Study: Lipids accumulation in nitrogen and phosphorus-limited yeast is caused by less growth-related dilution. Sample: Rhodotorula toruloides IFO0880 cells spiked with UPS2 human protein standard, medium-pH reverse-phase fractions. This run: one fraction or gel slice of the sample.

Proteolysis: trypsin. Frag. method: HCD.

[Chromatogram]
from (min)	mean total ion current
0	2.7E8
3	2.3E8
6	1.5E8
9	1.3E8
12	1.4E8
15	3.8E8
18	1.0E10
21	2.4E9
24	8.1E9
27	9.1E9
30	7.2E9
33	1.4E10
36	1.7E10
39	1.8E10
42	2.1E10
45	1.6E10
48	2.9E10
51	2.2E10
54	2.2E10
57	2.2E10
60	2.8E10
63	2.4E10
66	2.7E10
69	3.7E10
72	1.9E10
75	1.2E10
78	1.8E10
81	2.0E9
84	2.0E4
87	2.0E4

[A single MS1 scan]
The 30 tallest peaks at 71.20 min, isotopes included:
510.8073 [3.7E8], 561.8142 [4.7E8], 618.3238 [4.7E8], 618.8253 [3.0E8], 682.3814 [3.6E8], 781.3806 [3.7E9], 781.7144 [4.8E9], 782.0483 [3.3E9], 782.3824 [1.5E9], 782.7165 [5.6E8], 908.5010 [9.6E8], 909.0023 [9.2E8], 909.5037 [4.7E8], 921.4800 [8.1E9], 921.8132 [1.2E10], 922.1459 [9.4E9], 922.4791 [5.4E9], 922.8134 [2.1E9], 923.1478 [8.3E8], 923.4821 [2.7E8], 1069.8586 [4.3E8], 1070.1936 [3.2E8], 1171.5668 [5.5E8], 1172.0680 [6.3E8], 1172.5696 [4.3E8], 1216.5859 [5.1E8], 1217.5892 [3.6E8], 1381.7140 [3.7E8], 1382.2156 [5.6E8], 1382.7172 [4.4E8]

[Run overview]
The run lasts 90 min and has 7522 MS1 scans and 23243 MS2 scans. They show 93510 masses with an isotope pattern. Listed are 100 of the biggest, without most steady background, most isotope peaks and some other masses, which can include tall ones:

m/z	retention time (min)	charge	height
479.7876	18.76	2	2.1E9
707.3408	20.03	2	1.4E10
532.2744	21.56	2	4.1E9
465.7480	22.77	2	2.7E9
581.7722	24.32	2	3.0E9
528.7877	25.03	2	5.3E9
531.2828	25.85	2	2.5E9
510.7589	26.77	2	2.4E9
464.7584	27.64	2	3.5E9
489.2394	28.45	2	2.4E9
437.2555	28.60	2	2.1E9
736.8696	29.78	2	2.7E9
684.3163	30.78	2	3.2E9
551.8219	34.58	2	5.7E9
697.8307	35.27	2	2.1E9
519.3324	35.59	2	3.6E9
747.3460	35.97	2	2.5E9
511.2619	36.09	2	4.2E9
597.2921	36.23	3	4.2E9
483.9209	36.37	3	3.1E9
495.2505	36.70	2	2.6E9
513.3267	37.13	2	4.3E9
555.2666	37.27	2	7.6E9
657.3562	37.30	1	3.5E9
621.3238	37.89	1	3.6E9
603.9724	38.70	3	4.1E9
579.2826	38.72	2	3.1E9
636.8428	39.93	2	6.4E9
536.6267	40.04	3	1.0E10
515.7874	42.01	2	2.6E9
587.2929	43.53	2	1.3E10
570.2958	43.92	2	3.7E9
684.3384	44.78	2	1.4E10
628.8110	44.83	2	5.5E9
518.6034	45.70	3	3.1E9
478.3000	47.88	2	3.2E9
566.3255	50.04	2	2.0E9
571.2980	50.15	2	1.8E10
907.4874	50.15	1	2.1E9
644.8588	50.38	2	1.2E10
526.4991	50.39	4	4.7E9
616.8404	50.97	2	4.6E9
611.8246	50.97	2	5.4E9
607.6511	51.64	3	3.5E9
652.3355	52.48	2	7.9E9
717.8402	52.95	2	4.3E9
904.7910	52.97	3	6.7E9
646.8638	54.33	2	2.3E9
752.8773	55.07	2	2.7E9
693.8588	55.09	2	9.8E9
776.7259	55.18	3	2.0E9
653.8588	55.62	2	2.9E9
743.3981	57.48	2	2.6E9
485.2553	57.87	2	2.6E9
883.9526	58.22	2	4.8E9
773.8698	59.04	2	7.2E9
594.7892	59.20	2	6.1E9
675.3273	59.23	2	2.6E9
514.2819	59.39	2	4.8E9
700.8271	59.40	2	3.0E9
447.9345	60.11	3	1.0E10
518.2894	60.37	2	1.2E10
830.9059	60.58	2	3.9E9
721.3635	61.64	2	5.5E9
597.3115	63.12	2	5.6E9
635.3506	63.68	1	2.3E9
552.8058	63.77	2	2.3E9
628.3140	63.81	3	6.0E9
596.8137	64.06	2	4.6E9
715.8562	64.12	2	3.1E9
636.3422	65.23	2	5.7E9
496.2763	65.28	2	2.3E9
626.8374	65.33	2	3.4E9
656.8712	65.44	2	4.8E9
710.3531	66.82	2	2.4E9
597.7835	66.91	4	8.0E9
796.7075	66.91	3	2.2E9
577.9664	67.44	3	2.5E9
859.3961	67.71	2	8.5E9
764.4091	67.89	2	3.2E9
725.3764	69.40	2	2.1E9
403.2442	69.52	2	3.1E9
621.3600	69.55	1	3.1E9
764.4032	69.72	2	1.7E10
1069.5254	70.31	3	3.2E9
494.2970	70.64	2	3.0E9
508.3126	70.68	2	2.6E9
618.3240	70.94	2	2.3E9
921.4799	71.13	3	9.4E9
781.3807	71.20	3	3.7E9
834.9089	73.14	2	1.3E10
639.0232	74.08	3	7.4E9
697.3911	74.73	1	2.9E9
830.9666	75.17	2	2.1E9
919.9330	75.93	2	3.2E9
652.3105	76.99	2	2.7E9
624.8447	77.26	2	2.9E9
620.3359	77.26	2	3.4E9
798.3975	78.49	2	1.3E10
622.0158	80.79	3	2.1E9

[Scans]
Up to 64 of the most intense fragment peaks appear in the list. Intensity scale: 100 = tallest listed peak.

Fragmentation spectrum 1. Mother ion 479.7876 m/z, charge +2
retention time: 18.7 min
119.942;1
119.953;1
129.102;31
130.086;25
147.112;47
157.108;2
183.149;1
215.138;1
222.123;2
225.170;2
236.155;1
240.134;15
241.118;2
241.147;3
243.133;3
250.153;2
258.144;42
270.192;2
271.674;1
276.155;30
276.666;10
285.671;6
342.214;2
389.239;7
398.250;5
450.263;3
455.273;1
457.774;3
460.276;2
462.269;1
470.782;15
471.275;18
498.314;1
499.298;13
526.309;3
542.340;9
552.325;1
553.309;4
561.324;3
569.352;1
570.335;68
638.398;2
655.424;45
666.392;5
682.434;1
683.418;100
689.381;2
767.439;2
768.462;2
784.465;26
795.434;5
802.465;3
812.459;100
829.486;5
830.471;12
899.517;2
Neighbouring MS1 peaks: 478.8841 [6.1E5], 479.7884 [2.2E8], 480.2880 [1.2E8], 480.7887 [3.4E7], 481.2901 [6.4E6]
Putative peptide: RIQTAIEK, firm
Protein: phosphopyruvate hydratase (AAT19DRAFT_9037, A0A2T0AIZ8)
Peak annotations: 129.10 [y1-H2O+]; 130.09 [y1-NH3+]; 147.11 [y1+]; 215.14 [int IE-CO]; 241.15 [b4-H2O++]; 243.13 [int IE]; 250.15 [b4++]; 258.14 [y2-H2O+]; 270.19 [b2+]; 276.16 [y2+]; 276.67 [b5-H2O++]; 285.67 [b5++]; 342.21 [b6++]; 389.24 [y3+]; 398.25 [b3+]; 460.28 [y4+]; 470.78 [parent-H2O++]; 471.28 [parent-NH3++]; 499.30 [b4+]; 542.34 [a5+]; 552.33 [b5-H2O+]; 553.31 [b5-NH3+]; 561.32 [y5+]; 570.34 [b5+]; 655.42 [a6+]; 666.39 [b6-NH3+]; 683.42 [b6+]; 689.38 [y6+]; 784.47 [a7+]; 795.43 [b7-NH3+]; 802.47 [y7+]; 812.46 [b7+]

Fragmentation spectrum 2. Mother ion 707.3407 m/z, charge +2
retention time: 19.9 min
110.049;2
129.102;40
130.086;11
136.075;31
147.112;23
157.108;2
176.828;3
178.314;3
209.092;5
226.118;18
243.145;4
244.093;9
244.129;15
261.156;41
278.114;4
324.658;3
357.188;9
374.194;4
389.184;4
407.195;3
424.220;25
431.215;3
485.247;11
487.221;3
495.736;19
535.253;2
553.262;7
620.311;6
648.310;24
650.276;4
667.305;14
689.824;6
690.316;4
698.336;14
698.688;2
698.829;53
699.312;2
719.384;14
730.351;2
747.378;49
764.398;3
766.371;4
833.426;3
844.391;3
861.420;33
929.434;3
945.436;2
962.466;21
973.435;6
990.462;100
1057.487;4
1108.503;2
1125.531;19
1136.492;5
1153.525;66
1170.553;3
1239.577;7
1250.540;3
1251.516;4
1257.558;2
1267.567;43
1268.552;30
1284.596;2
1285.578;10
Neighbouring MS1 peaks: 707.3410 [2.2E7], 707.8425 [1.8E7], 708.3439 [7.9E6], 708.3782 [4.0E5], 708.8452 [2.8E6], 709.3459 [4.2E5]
Putative peptide: RAEQYVNEYNK, firm
Protein: RHTO0S09e06502g1_1 (RHTO0S_09e06502g, A0A061BCB1)
Peak annotations: 129.10 [y1-H2O+]; 130.09 [y1-NH3+]; 136.08 [Imm-Y]; 147.11 [y1+]; 243.15 [y2-H2O+]; 244.09 [int NE]; 244.13 [y2-NH3+]; 261.16 [y2+]; 278.11 [int YN]; 324.66 [b5++]; 357.19 [b3+]; 374.19 [b6++]; 407.20 [y3-NH3+]; 424.22 [y3+]; 431.22 [b7++]; 485.25 [b4+]; 487.22 [b8-NH3++]; 495.74 [b8++]; 535.25 [y4-H2O+]; 553.26 [y4+]; 620.31 [a5+]; 648.31 [b5+]; 650.28 [y5-NH3+]; 667.31 [y5+]; 698.34 [parent-H2O++]; 698.83 [parent-NH3++]; 719.38 [a6+]; 730.35 [b6-NH3+]; 747.38 [b6+]; 766.37 [y6+]; 833.43 [a7+]; 844.39 [b7-NH3+]; 861.42 [b7+]; 929.43 [y7+]; 962.47 [a8+]; 973.44 [b8-NH3+]; 990.46 [b8+]; 1057.49 [y8+]; 1125.53 [a9+]; 1136.49 [b9-NH3+]; 1153.53 [b9+]; 1239.58 [a10+]; 1250.54 [b10-NH3+]; 1267.57 [b10+]

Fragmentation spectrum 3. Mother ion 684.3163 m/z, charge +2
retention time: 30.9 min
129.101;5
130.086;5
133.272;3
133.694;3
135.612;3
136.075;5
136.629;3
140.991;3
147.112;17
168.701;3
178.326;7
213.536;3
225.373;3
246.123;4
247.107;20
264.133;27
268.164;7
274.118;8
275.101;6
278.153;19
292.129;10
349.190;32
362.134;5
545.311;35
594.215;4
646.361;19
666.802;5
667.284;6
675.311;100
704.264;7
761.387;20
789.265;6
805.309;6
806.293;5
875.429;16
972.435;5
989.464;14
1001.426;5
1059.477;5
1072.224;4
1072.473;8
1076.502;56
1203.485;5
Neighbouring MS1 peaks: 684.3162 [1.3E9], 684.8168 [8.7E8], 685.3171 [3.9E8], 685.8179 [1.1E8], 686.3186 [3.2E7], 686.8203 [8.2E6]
Putative peptide: QYSNNDTPVAMK, firm
Protein: BY PROTMAP: gi|472582181|gb|EMS19877.1| elongation factor 1-gamma [Rhodosporidium toruloides NP11] gi|647399716|emb|CDR44662.1| RHTO0S09e07470g1_1 [Rhodosporidium toruloides] (FGENESH: predicted gene_11.39, A0A0K3CLU9)
Peak annotations: 129.10 [y1-H2O+]; 130.09 [y1-NH3+]; 136.08 [Imm-Y]; 147.11 [y1+]; 264.13 [a2+]; 268.16 [int PVA]; 274.12 [b2-H2O+]; 275.10 [b2-NH3+]; 278.15 [y2+]; 292.13 [b2+]; 349.19 [y3+]; 362.13 [b3-NH3+]; 545.31 [y5+]; 646.36 [y6+]; 675.31 [parent-H2O++]; 704.26 [b6-H2O+]; 761.39 [y7+]; 805.31 [b7-H2O+]; 806.29 [b7-NH3+]; 875.43 [y8+]; 972.44 [y9-NH3+]; 989.46 [y9+]; 1001.43 [b9-H2O+]; 1059.48 [y10-NH3+]; 1072.47 [b10-H2O+]; 1076.50 [y10+]

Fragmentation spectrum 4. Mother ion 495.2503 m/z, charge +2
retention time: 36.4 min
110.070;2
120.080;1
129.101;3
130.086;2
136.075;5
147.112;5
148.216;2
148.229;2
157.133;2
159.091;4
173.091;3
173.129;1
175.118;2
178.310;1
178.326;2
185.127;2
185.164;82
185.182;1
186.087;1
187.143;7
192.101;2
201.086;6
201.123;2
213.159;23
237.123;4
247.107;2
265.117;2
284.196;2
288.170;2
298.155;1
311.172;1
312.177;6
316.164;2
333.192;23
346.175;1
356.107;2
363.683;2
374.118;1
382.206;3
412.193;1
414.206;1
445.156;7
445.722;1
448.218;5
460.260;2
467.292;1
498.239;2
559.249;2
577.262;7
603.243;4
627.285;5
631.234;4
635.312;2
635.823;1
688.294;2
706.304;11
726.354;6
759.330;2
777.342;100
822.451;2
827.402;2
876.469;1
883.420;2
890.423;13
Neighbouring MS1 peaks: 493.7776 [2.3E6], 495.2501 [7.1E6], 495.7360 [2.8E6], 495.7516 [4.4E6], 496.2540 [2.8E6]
Putative peptide: VIAEEDWK, firm
Protein: Triosephosphate isomerase (AAT19DRAFT_9300, A0A2T0A1U1)
Peak annotations: 129.10 [y1-H2O+]; 130.09 [y1-NH3+]; 147.11 [y1+]; 157.13 [int IA-CO]; 159.09 [Imm-W]; 173.09 [int AE-CO]; 185.13 [int IA]; 185.16 [a2+]; 201.09 [int AE]; 213.16 [b2+]; 284.20 [b3+]; 316.16 [y2-NH3+]; 333.19 [y2+]; 356.11 [int EED-H2O]; 374.12 [int EED]; 445.16 [int AEED]; 448.22 [y3+]; 559.25 [y4-H2O+]; 577.26 [y4+]; 688.29 [y5-H2O+]; 706.30 [y5+]; 759.33 [y6-H2O+]; 777.34 [y6+]; 890.42 [y7+]

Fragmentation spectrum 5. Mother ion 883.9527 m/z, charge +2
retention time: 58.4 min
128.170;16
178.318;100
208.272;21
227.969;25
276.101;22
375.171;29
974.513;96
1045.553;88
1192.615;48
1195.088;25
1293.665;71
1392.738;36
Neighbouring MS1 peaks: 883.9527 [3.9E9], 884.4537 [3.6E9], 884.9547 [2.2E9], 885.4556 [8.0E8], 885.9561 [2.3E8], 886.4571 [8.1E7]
Putative peptide: AGM[+15.9949]VVTFAPSNVTTEVK, good
Protein: Elongation factor 1-alpha (AAT19DRAFT_12693, A0A2T0AH02)
Peak annotations: 276.10 [b3+]; 375.17 [b4+]; 974.51 [y9+]; 1045.55 [y10+]; 1192.62 [y11+]; 1293.67 [y12+]; 1392.74 [y13+]

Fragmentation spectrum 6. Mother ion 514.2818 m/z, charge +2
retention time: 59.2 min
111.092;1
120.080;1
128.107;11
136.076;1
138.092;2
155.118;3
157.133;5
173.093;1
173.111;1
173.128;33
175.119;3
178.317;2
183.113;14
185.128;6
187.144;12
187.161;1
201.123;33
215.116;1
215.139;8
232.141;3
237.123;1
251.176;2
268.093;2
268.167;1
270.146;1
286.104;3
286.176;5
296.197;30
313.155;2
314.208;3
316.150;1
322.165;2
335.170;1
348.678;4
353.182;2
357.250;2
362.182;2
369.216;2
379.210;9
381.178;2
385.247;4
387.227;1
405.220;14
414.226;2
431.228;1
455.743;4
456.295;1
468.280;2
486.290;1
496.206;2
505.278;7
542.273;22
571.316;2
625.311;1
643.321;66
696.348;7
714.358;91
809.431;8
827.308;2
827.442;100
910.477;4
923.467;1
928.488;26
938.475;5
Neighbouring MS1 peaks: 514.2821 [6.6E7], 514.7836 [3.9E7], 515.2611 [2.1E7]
Putative peptide: VTLATYFGR, firm
Protein: 5-methyltetrahydropteroyltriglutamate--homocysteine S-methyltransferase (AAT19DRAFT_9825, A0A2T0A131)
Peak annotations: 120.08 [Imm-F]; 136.08 [Imm-Y]; 157.13 [int LA-CO]; 173.09 [int AT]; 173.13 [a2+]; 175.12 [y1+]; 183.11 [b2-H2O+]; 185.13 [int LA]; 187.14 [int TL-CO]; 201.12 [b2+]; 215.12 [y2-NH3+]; 215.14 [int TL]; 232.14 [y2+]; 268.17 [int TLA-H2O]; 286.18 [int TLA]; 296.20 [b3-H2O+]; 313.16 [y5-H2O++]; 314.21 [b3+]; 322.17 [y5++]; 348.68 [y6-H2O++]; 357.25 [a4+]; 362.18 [y3-NH3+]; 379.21 [y3+]; 385.25 [b4+]; 387.23 [int TLAT]; 405.22 [y7-H2O++]; 414.23 [y7++]; 455.74 [y8-H2O++]; 468.28 [b5-H2O+]; 486.29 [b5+]; 505.28 [parent-H2O++]; 542.27 [y4+]; 625.31 [y5-H2O+]; 643.32 [y5+]; 696.35 [y6-H2O+]; 714.36 [y6+]; 809.43 [y7-H2O+]; 827.44 [y7+]; 910.48 [y8-H2O+]; 928.49 [y8+]

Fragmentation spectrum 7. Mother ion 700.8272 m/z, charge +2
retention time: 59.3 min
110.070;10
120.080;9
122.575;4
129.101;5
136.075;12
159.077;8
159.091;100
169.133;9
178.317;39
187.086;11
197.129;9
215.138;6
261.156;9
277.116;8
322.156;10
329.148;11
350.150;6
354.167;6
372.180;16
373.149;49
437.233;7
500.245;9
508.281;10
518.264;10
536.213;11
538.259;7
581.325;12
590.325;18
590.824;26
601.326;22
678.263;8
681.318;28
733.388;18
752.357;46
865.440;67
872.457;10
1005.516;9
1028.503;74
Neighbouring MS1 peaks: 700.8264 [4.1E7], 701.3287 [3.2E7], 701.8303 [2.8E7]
Putative peptide: DAWYLAYQENK, firm
Protein: Cytochrome c oxidase subunit 9, mitochondrial (FGENESH: predicted gene_16.163, A0A0K3CVF5)
Peak annotations: 129.10 [y1-H2O+]; 136.08 [Imm-Y]; 159.08 [a2+]; 159.09 [Imm-W]; 261.16 [y2+]; 322.16 [int WY-CO]; 350.15 [int WY]; 373.15 [b3+]; 500.25 [y4-H2O+]; 536.21 [b4+]; 681.32 [y5+]; 752.36 [y6+]; 865.44 [y7+]; 1028.50 [y8+]

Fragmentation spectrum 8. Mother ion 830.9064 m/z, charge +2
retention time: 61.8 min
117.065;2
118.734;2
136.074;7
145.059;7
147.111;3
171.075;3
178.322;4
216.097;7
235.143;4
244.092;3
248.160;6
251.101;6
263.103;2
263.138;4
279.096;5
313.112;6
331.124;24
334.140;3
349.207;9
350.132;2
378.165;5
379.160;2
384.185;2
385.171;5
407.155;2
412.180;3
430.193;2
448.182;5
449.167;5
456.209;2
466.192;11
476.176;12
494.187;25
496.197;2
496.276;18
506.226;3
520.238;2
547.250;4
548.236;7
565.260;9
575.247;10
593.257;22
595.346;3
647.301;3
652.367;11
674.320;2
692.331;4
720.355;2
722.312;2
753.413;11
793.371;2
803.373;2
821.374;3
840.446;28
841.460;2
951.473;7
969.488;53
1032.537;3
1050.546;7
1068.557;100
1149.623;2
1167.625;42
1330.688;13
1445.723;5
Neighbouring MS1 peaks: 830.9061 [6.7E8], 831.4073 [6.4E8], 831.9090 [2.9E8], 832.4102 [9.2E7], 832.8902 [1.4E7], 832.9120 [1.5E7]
Putative peptide: SGADYVVESTGVFTTK, firm
Protein: Glyceraldehyde-3-phosphate dehydrogenase (Rt10032_c15g5469, A0A511KM39)
Peak annotations: 117.07 [a2+]; 136.07 [Imm-Y]; 145.06 [b2+]; 147.11 [y1+]; 216.10 [b3+]; 235.14 [int YV-CO]; 244.09 [int GAD]; 248.16 [y2+]; 251.10 [int DY-CO]; 263.14 [int YV]; 279.10 [int DY]; 313.11 [b4-H2O+]; 331.12 [b4+]; 349.21 [y3+]; 350.13 [int ADY]; 378.17 [int DYV]; 407.16 [int GADY]; 466.19 [a5+]; 476.18 [b5-H2O+]; 494.19 [b5+]; 496.28 [y4+]; 565.26 [a6+]; 575.25 [b6-H2O+]; 593.26 [b6+]; 595.35 [y5+]; 652.37 [y6+]; 674.32 [b7-H2O+]; 692.33 [b7+]; 753.41 [y7+]; 793.37 [a8+]; 821.37 [b8+]; 840.45 [y8+]; 951.47 [y9-H2O+]; 969.49 [y9+]; 1050.55 [y10-H2O+]; 1068.56 [y10+]; 1149.62 [y11-H2O+]; 1167.63 [y11+]; 1330.69 [y12+]; 1445.72 [y13+]

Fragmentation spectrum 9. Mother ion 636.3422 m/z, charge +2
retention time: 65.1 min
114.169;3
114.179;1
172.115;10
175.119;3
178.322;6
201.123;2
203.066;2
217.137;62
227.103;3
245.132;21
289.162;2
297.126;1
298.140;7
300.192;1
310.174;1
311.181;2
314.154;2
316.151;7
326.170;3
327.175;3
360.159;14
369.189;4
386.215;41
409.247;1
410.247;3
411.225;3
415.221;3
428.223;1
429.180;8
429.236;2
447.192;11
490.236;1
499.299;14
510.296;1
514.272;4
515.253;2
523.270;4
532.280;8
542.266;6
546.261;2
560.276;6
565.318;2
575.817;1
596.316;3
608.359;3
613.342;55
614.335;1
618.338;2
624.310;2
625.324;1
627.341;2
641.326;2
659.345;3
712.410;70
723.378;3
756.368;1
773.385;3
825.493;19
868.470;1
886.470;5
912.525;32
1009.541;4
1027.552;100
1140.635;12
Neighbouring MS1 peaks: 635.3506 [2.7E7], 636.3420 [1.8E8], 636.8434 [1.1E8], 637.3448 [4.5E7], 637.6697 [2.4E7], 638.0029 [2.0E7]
Putative peptide: MLDSLVNLPNR, firm
Protein: RHTO0S14e00518g1_1 (RHTO0S_14e00518g, A0A061BB50)
Peak annotations: 175.12 [y1+]; 201.12 [int SL]; 203.07 [int DS]; 217.14 [a2+]; 245.13 [b2+]; 289.16 [y2+]; 298.14 [int LDS-H2O]; 300.19 [int SLV]; 316.15 [int LDS]; 360.16 [b3+]; 369.19 [y3-NH3+]; 386.22 [y3+]; 415.22 [int DSLV]; 429.18 [b4-H2O+]; 429.24 [int LDSL]; 447.19 [b4+]; 499.30 [y4+]; 532.28 [a5+]; 542.27 [b5-H2O+]; 560.28 [b5+]; 596.32 [y5-NH3+]; 613.34 [y5+]; 627.34 [parent-H2O++]; 659.35 [b6+]; 712.41 [y6+]; 773.39 [b7+]; 825.49 [y7+]; 886.47 [b8+]; 912.53 [y8+]; 1009.54 [y9-H2O+]; 1027.55 [y9+]; 1140.64 [y10+]

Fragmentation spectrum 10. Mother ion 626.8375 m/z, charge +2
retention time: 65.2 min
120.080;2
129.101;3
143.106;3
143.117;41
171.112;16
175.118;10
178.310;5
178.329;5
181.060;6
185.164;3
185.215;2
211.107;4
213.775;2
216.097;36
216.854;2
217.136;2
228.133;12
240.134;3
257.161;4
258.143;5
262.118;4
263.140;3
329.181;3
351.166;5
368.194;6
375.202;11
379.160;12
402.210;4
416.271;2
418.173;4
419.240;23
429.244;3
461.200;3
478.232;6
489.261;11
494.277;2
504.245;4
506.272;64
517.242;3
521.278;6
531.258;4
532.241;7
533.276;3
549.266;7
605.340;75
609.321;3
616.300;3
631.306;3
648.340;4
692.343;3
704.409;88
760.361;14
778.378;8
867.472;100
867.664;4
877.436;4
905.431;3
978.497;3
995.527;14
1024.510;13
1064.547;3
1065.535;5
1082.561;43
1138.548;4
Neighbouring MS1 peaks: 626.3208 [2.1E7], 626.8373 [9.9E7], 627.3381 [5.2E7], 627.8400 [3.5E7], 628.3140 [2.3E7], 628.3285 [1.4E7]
Putative peptide: GISQYVVSPFR, firm
Protein: Cytochrome b-c1 complex subunit 8 (FGENESH: predicted gene_3.197, A0A061B7C7)
Peak annotations: 120.08 [Imm-F]; 143.12 [a2+]; 171.11 [b2+]; 175.12 [y1+]; 216.10 [int SQ]; 240.13 [b3-H2O+]; 258.14 [b3+]; 263.14 [int YV]; 329.18 [int ISQ]; 368.19 [b4-H2O+]; 379.16 [int SQY]; 402.21 [y3-NH3+]; 419.24 [y3+]; 478.23 [int SQYV]; 489.26 [y8-H2O++]; 506.27 [y4+]; 531.26 [b5-H2O+]; 532.24 [b5-NH3+]; 533.28 [y9-NH3++]; 549.27 [b5+]; 605.34 [y5+]; 631.31 [b6-NH3+]; 648.34 [b6+]; 704.41 [y6+]; 867.47 [y7+]; 978.50 [y8-NH3+]; 995.53 [y8+]; 1064.55 [y9-H2O+]; 1065.54 [y9-NH3+]; 1082.56 [y9+]

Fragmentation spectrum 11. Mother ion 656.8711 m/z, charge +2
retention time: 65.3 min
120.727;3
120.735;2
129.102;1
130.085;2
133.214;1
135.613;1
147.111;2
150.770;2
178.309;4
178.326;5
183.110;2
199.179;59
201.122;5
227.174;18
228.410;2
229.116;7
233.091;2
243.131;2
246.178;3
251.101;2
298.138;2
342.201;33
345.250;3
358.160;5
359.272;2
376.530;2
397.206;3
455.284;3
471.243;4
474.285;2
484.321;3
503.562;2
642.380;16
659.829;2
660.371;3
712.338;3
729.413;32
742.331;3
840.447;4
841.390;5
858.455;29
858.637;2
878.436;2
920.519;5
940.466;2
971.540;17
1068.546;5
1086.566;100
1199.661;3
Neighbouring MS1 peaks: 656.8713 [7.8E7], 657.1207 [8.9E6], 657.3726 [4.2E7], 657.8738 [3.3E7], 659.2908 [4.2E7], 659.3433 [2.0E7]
Putative peptide: LIDLESPAEVVK, firm
Protein: 40S ribosomal protein s20 (FGENESH: predicted gene_11.321, A0A061B3U3)
Peak annotations: 129.10 [y1-H2O+]; 130.09 [y1-NH3+]; 147.11 [y1+]; 199.18 [a2+]; 201.12 [int ID-CO]; 227.17 [b2+]; 229.12 [int ID]; 243.13 [int LE]; 246.18 [y2+]; 298.14 [int PAE]; 342.20 [b3+]; 345.25 [y3+]; 358.16 [int DLE]; 397.21 [int PAEV]; 455.28 [b4+]; 471.24 [int IDLE]; 474.29 [y4+]; 642.38 [y6+]; 729.41 [y7+]; 840.45 [y8-H2O+]; 858.46 [y8+]; 971.54 [y9+]; 1068.55 [y10-H2O+]; 1086.57 [y10+]; 1199.66 [y11+]

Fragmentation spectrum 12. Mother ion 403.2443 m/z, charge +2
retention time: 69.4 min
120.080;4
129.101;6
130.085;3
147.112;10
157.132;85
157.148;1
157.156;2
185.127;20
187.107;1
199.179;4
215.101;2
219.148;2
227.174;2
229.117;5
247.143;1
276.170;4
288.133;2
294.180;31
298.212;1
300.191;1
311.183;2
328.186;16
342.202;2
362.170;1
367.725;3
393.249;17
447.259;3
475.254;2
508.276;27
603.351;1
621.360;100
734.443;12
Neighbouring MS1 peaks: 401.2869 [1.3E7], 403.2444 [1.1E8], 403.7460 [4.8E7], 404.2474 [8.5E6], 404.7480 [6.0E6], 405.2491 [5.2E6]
Putative peptide: ALLDVFK, firm
Protein: BY PROTMAP: gi|472585755|gb|EMS23306.1| voltage-dependent ion-selective channel [Rhodosporidium toruloides NP11] gi|647400558|emb|CDR46128.1| RHTO0S12e00760g1_1 [Rhodosporidium toruloides] (FGENESH: predicted gene_14.240, A0A0K3CMF3)
Peak annotations: 120.08 [Imm-F]; 129.10 [y1-H2O+]; 130.09 [y1-NH3+]; 147.11 [y1+]; 157.13 [a2+]; 185.13 [b2+]; 187.11 [int DV-CO]; 199.18 [int LL-CO]; 215.10 [int DV]; 219.15 [int VF-CO]; 227.17 [int LL]; 229.12 [int LD]; 247.14 [int VF]; 276.17 [y2-H2O+]; 294.18 [y2+]; 298.21 [b3+]; 311.18 [y5++]; 328.19 [int LDV]; 342.20 [int LLD]; 362.17 [int DVF]; 367.73 [y6++]; 393.25 [y3+]; 475.25 [int LDVF]; 508.28 [y4+]; 603.35 [y5-H2O+]; 621.36 [y5+]; 734.44 [y6+]

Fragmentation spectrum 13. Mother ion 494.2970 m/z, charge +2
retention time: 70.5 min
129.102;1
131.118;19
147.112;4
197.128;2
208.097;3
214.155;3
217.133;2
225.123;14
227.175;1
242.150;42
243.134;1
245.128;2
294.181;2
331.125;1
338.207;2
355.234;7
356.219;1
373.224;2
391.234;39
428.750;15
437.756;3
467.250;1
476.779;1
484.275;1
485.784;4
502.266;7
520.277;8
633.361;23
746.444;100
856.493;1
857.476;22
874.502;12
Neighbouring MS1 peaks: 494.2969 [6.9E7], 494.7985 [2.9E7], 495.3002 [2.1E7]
Putative peptide: LQLLEPFK, firm
Protein: Aconitate hydratase, mitochondrial (AAT19DRAFT_11624, A0A2S9ZW40)
Peak annotations: 129.10 [y1-H2O+]; 147.11 [y1+]; 214.16 [a2+]; 217.13 [int PF-CO]; 225.12 [b2-NH3+]; 227.18 [int LL]; 242.15 [b2+]; 243.13 [int LE]; 245.13 [int PF]; 294.18 [y2+]; 338.21 [b3-NH3+]; 355.23 [b3+]; 356.22 [int LLE]; 373.22 [y3-H2O+]; 391.23 [y3+]; 428.75 [y7-H2O++]; 437.76 [y7++]; 484.28 [int QLLE]; 485.78 [parent-NH3++]; 502.27 [y4-H2O+]; 520.28 [y4+]; 633.36 [y5+]; 746.44 [y6+]; 856.49 [y7-H2O+]; 857.48 [y7-NH3+]; 874.50 [y7+]

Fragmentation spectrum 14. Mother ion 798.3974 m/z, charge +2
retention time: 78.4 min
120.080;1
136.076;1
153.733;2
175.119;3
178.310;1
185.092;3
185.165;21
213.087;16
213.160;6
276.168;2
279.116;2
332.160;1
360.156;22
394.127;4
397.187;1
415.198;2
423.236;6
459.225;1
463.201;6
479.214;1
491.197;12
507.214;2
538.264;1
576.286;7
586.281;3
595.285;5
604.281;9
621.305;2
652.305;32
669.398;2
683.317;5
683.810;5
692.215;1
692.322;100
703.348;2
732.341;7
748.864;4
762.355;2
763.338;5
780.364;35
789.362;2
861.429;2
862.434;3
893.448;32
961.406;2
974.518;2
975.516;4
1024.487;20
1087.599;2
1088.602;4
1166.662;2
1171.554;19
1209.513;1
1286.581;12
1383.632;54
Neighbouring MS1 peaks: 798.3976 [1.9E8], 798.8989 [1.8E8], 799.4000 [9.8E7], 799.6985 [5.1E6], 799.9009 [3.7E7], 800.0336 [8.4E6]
Putative peptide: VIPDFMLQGGDFTR, firm
Protein: Peptidyl-prolyl cis-trans isomerase (Rt10032_c02g0744, A0A511K8Q7)
Peak annotations: 120.08 [Imm-F]; 175.12 [y1+]; 185.09 [int PD-CO]; 185.17 [a2+]; 213.09 [int PD]; 213.16 [b2+]; 276.17 [y2+]; 279.12 [int FM]; 360.16 [int PDF]; 423.24 [y3+]; 491.20 [int PDFM]; 538.26 [y4+]; 586.28 [y10++]; 595.29 [y5+]; 604.28 [int PDFML]; 652.31 [y6+]; 683.32 [y12-H2O++]; 683.81 [y12-NH3++]; 692.32 [y12++]; 703.35 [b6+]; 732.34 [int PDFMLQ]; 748.86 [y13++]; 762.36 [y7-H2O+]; 763.34 [y7-NH3+]; 780.36 [y7+]; 893.45 [y8+]; 1024.49 [y9+]; 1171.55 [y10+]; 1286.58 [y11+]; 1383.63 [y12+]

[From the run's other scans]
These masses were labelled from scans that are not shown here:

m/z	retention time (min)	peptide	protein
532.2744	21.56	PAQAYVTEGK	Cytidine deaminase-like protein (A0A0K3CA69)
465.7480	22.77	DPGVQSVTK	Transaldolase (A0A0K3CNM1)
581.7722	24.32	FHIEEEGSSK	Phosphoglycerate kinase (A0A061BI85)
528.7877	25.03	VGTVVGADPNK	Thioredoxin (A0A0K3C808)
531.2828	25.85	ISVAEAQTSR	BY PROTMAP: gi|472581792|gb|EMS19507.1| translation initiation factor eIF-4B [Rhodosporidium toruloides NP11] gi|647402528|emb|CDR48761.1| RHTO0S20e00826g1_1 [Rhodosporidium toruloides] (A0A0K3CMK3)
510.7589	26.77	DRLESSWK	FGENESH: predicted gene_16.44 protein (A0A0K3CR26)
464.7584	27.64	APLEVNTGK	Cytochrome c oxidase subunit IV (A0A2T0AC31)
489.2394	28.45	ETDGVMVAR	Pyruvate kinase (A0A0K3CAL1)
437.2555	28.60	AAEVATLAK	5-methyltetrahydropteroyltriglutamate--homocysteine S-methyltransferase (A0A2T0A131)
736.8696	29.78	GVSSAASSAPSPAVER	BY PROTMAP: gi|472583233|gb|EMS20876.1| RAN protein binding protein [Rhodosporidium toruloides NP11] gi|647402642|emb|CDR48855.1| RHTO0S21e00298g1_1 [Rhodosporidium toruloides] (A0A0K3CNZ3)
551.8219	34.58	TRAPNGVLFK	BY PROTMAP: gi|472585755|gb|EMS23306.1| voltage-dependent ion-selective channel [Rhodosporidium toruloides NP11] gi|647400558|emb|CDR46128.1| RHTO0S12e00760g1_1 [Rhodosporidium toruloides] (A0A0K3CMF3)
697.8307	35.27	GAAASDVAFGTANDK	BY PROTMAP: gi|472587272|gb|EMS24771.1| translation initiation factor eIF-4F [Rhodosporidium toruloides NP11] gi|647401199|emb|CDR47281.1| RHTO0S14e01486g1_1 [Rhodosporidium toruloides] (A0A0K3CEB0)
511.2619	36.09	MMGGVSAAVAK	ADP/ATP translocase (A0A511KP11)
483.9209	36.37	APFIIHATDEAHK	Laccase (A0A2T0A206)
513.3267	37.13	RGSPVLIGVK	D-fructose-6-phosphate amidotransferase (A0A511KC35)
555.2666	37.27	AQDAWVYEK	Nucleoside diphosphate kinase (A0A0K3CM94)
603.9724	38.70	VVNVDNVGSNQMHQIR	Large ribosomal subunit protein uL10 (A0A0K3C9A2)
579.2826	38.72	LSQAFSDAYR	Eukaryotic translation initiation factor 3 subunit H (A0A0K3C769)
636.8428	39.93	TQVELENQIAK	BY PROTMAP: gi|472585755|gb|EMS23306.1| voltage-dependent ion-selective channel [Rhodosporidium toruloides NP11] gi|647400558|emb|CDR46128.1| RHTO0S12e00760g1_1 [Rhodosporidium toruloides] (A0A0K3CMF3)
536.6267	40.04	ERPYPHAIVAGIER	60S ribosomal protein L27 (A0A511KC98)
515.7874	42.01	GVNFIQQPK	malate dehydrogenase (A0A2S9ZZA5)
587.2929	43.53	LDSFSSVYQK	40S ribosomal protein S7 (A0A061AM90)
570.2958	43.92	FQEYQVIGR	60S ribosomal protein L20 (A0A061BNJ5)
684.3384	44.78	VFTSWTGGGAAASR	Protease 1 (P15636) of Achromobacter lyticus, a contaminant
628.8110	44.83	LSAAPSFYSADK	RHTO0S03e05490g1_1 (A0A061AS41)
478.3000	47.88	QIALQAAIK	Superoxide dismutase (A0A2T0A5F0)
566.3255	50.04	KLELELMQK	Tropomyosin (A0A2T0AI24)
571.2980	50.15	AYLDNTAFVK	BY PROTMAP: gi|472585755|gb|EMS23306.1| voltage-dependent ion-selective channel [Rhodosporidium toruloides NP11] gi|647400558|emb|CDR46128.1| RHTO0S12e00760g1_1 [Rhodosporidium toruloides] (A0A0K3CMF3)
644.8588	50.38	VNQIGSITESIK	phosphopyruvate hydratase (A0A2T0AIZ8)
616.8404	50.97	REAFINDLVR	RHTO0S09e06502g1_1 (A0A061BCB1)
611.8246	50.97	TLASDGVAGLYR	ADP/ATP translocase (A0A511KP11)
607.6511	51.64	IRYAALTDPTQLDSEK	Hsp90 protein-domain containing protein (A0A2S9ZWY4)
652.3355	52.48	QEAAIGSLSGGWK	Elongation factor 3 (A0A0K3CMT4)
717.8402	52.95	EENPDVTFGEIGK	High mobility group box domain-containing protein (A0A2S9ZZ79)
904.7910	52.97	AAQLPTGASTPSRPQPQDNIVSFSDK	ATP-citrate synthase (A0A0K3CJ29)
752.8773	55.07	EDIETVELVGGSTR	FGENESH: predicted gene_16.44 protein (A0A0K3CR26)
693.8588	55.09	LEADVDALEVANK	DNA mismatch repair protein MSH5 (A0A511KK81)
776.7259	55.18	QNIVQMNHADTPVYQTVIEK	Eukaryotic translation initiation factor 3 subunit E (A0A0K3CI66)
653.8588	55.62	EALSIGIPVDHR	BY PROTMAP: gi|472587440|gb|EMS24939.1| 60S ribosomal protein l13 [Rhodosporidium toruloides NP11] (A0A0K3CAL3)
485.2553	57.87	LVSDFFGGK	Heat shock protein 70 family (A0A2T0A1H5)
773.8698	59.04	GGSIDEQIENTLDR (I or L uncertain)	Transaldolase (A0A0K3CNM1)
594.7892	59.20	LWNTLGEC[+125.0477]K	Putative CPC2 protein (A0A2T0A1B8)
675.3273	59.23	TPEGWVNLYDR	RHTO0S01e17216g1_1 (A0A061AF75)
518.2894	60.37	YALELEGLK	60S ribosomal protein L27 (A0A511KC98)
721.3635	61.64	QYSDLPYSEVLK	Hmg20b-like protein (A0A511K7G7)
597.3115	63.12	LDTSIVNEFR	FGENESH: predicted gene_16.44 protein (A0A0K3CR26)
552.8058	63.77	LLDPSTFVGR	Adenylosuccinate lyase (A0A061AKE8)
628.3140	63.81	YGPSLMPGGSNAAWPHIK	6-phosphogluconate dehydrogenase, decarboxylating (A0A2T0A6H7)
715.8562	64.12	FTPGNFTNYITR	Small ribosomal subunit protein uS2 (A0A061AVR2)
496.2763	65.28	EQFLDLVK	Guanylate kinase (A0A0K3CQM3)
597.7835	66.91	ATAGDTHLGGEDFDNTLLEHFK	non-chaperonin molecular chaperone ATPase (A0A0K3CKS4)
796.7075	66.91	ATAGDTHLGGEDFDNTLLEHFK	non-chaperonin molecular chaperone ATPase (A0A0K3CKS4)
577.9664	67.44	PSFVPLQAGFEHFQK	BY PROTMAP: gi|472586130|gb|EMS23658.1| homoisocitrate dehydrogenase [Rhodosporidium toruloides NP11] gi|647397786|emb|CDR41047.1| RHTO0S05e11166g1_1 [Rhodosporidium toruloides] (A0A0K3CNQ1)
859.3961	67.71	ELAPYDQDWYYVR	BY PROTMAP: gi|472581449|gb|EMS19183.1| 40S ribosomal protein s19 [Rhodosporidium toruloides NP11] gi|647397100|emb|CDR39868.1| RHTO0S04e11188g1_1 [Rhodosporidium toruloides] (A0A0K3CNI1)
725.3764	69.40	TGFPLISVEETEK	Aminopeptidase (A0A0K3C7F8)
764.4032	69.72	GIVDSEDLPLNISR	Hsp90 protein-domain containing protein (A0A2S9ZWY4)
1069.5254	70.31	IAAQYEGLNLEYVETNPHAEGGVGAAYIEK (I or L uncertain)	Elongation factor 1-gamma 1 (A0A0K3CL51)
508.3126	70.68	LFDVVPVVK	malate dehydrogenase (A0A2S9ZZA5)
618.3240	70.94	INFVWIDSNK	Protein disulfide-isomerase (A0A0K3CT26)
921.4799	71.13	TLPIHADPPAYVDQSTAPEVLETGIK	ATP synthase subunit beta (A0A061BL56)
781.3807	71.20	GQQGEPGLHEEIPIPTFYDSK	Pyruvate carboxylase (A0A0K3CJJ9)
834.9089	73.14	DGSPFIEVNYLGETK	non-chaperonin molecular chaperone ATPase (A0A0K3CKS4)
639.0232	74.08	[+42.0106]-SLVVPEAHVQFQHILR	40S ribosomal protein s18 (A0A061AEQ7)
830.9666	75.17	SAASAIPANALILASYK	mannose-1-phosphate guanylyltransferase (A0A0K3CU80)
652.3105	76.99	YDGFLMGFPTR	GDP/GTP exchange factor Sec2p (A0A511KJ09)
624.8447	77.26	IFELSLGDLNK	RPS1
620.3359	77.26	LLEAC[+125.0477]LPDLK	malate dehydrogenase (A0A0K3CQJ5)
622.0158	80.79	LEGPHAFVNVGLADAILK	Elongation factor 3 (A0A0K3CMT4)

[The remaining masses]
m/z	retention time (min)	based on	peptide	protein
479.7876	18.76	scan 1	RIQTAIEK	phosphopyruvate hydratase (A0A2T0AIZ8)
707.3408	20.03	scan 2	RAEQYVNEYNK	RHTO0S09e06502g1_1 (A0A061BCB1)
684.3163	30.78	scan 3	QYSNNDTPVAMK	BY PROTMAP: gi|472582181|gb|EMS19877.1| elongation factor 1-gamma [Rhodosporidium toruloides NP11] gi|647399716|emb|CDR44662.1| RHTO0S09e07470g1_1 [Rhodosporidium toruloides] (A0A0K3CLU9)
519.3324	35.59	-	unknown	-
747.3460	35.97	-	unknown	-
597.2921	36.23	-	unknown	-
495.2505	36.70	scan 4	VIAEEDWK	Triosephosphate isomerase (A0A2T0A1U1)
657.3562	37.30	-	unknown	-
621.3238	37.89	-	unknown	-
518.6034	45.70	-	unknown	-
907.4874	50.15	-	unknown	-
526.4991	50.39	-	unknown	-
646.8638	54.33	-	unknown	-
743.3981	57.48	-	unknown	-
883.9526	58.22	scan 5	AGM[+15.9949]VVTFAPSNVTTEVK	Elongation factor 1-alpha (A0A2T0AH02)
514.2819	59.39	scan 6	VTLATYFGR	5-methyltetrahydropteroyltriglutamate--homocysteine S-methyltransferase (A0A2T0A131)
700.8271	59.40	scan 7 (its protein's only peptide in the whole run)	DAWYLAYQENK	Cytochrome c oxidase subunit 9, mitochondrial (A0A0K3CVF5) (rests on one peptide)
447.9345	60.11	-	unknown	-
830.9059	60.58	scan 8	SGADYVVESTGVFTTK	Glyceraldehyde-3-phosphate dehydrogenase (A0A511KM39)
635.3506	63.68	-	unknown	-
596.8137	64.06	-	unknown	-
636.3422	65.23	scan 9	MLDSLVNLPNR	RHTO0S14e00518g1_1 (A0A061BB50)
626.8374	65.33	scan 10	GISQYVVSPFR	Cytochrome b-c1 complex subunit 8 (A0A061B7C7)
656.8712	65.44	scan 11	LIDLESPAEVVK	40S ribosomal protein s20 (A0A061B3U3)
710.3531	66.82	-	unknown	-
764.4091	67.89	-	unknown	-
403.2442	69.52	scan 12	ALLDVFK	BY PROTMAP: gi|472585755|gb|EMS23306.1| voltage-dependent ion-selective channel [Rhodosporidium toruloides NP11] gi|647400558|emb|CDR46128.1| RHTO0S12e00760g1_1 [Rhodosporidium toruloides] (A0A0K3CMF3)
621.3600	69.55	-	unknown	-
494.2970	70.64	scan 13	LQLLEPFK	Aconitate hydratase, mitochondrial (A0A2S9ZW40)
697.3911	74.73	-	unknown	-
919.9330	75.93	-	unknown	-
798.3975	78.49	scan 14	VIPDFMLQGGDFTR	Peptidyl-prolyl cis-trans isomerase (A0A511K8Q7)

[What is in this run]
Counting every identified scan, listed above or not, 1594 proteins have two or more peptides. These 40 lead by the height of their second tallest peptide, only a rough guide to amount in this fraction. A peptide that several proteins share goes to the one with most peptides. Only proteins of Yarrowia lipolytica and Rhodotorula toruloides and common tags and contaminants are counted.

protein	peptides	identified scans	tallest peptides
60S ribosomal protein L27 (Rt10032_c04g2006, A0A511KC98)	4	34	1.2E10 1.0E10 6.6E8
non-chaperonin molecular chaperone ATPase (FGENESH: predicted gene_9.267, A0A0K3CKS4)	26	89	1.3E10 8.0E9 1.4E9
ATP synthase subunit beta (RHTO0S_15e02234g, A0A061BL56)	12	66	9.4E9 6.5E9 1.2E9
BY PROTMAP: gi|472585755|gb|EMS23306.1| voltage-dependent ion-selective channel [Rhodosporidium toruloides NP11] gi|647400558|emb|CDR46128.1| RHTO0S12e00760g1_1 [Rhodosporidium toruloides] (FGENESH: predicted gene_14.240, A0A0K3CMF3)	20	50	1.8E10 6.4E9 5.7E9
RHTO0S09e06502g1_1 (RHTO0S_09e06502g, A0A061BCB1)	4	32	1.4E10 4.6E9 8.1E7
ADP/ATP translocase (Rt10032_c19g6129, A0A511KP11)	14	27	5.4E9 4.2E9 1.6E9
Hsp90 protein-domain containing protein (AAT19DRAFT_11492, A0A2S9ZWY4)	21	60	1.7E10 3.5E9 4.5E8
Transaldolase (FGENESH: predicted gene_12.96, A0A0K3CNM1)	11	58	7.2E9 2.7E9 3.5E8
FGENESH: predicted gene_16.44 protein (FGENESH: predicted gene_16.44, A0A0K3CR26)	12	46	5.6E9 2.7E9 2.4E9
malate dehydrogenase (AAT19DRAFT_10614, A0A2S9ZZA5)	6	17	2.6E9 2.6E9 1.3E9
Elongation factor 3 (FGENESH: predicted gene_12.28, A0A0K3CMT4)	30	64	7.9E9 2.1E9 1.8E9
5-methyltetrahydropteroyltriglutamate--homocysteine S-methyltransferase (AAT19DRAFT_9825, A0A2T0A131)	28	50	4.8E9 2.1E9 7.5E8
phosphopyruvate hydratase (AAT19DRAFT_9037, A0A2T0AIZ8)	13	27	1.2E10 2.1E9 8.4E7
DNA mismatch repair protein MSH5 (Rt10032_c10g4342, A0A511KK81)	6	44	9.8E9 1.9E9 4.0E8
BY PROTMAP: gi|472587272|gb|EMS24771.1| translation initiation factor eIF-4F [Rhodosporidium toruloides NP11] gi|647401199|emb|CDR47281.1| RHTO0S14e01486g1_1 [Rhodosporidium toruloides] (FGENESH: predicted gene_2.561, A0A0K3CEB0)	16	34	2.1E9 1.9E9 2.5E8
Elongation factor 1-alpha (AAT19DRAFT_12693, A0A2T0AH02)	25	93	4.8E9 1.8E9 1.6E9
Putative CPC2 protein (AAT19DRAFT_9909, A0A2T0A1B8)	13	31	6.1E9 1.7E9 4.0E8
Albumin (ALB, P02768, Homo sapiens), a common contaminant	10	17	2.5E9 1.7E9 4.1E8
Glyceraldehyde-3-phosphate dehydrogenase (Rt10032_c15g5469, A0A511KM39)	11	38	3.9E9 1.4E9 1.5E8
Phosphoglycerate kinase (FGENESH: predicted gene_8.31, A0A061BI85)	9	29	3.0E9 1.4E9 9.9E7
Aminopeptidase (FGENESH: predicted gene_1.624, A0A0K3C7F8)	13	22	2.1E9 1.3E9 4.8E8
BY PROTMAP: gi|472586386|gb|EMS23914.1| protein of chaperonin Cpn60 family [Rhodosporidium toruloides NP11] gi|647397526|emb|CDR40603.1| RHTO0S05e05380g1_1 [Rhodosporidium toruloides] (FGENESH: predicted gene_12.79, A0A0K3CM67)	12	19	9.1E9 1.3E9 3.0E8
mannose-1-phosphate guanylyltransferase (FGENESH: predicted gene_14.192, A0A0K3CU80)	6	9	2.1E9 1.2E9 2.2E8
T-complex protein 1 subunit delta (FGENESH: predicted gene_7.144, A0A0K3CG38)	4	6	1.2E9 1.2E9 2.7E7
BY PROTMAP: gi|472588379|gb|EMS25851.1| D-3-phosphoglycerate dehydrogenase [Rhodosporidium toruloides NP11] gi|647396169|emb|CDR38192.1| RHTO0S03e05512g1_1 [Rhodosporidium toruloides] (FGENESH: predicted gene_1.640, A0A0K3C567)	8	14	1.2E9 1.1E9 2.2E8
RNA recognition motif-type RNA-binding protein (AAT19DRAFT_14009, A0A2T0AAF8)	5	5	1.2E9 1.1E9 1.0E8
ATP-citrate synthase (FGENESH: predicted gene_11.31, A0A0K3CJ29)	13	33	6.7E9 1.0E9 5.0E8
Aconitate hydratase, mitochondrial (AAT19DRAFT_11624, A0A2S9ZW40)	9	18	3.0E9 1.0E9 4.3E8
Eukaryotic translation initiation factor 3 subunit D (FGENESH: predicted gene_5.16, A0A0K3CDI2)	7	16	1.9E9 1.0E9 3.8E8
Heat shock protein 70 family (AAT19DRAFT_9983, A0A2T0A1H5)	12	25	2.6E9 9.9E8 2.5E8
Triosephosphate isomerase (AAT19DRAFT_9300, A0A2T0A1U1)	15	58	2.6E9 9.7E8 2.9E8
Adenylosuccinate lyase (RHTO0S_03e01728g, A0A061AKE8)	7	11	2.3E9 9.7E8 5.0E8
Elongation factor 1-beta (FGENESH: predicted gene_11.260, A0A0K3CLT6)	8	12	1.6E9 9.6E8 6.5E7
Pyruvate carboxylase (FGENESH: predicted gene_9.320, A0A0K3CJJ9)	18	33	3.7E9 9.5E8 4.8E8
Tropomyosin (AAT19DRAFT_8733, A0A2T0AI24)	4	11	2.0E9 9.0E8 1.5E7
Sulfide:quinone oxidoreductase, mitochondrial (AAT19DRAFT_13564, A0A2T0ABX1)	9	14	9.1E8 8.9E8 9.7E7
Small ribosomal subunit protein uS2 (FGENESH: predicted gene_3.346, A0A061AVR2)	15	34	3.1E9 8.5E8 4.4E8
Peptidase S9, prolyl oligopeptidase (FGENESH: predicted gene_3.39, A0A0K3CAQ3)	6	9	2.0E9 8.5E8 3.9E8
BY PROTMAP: gi|472587108|gb|EMS24607.1| T-complex protein 1 subunit theta [Rhodosporidium toruloides NP11] gi|647394706|emb|CDR35939.1| RHTO0S01e10594g1_1 [Rhodosporidium toruloides] (FGENESH: predicted gene_2.419, A0A0K3C6U1)	10	12	8.6E8 8.4E8 4.9E8
Glutamate dehydrogenase (AAT19DRAFT_12248, A0A2T0AFQ8)	15	55	2.0E9 8.2E8 4.5E8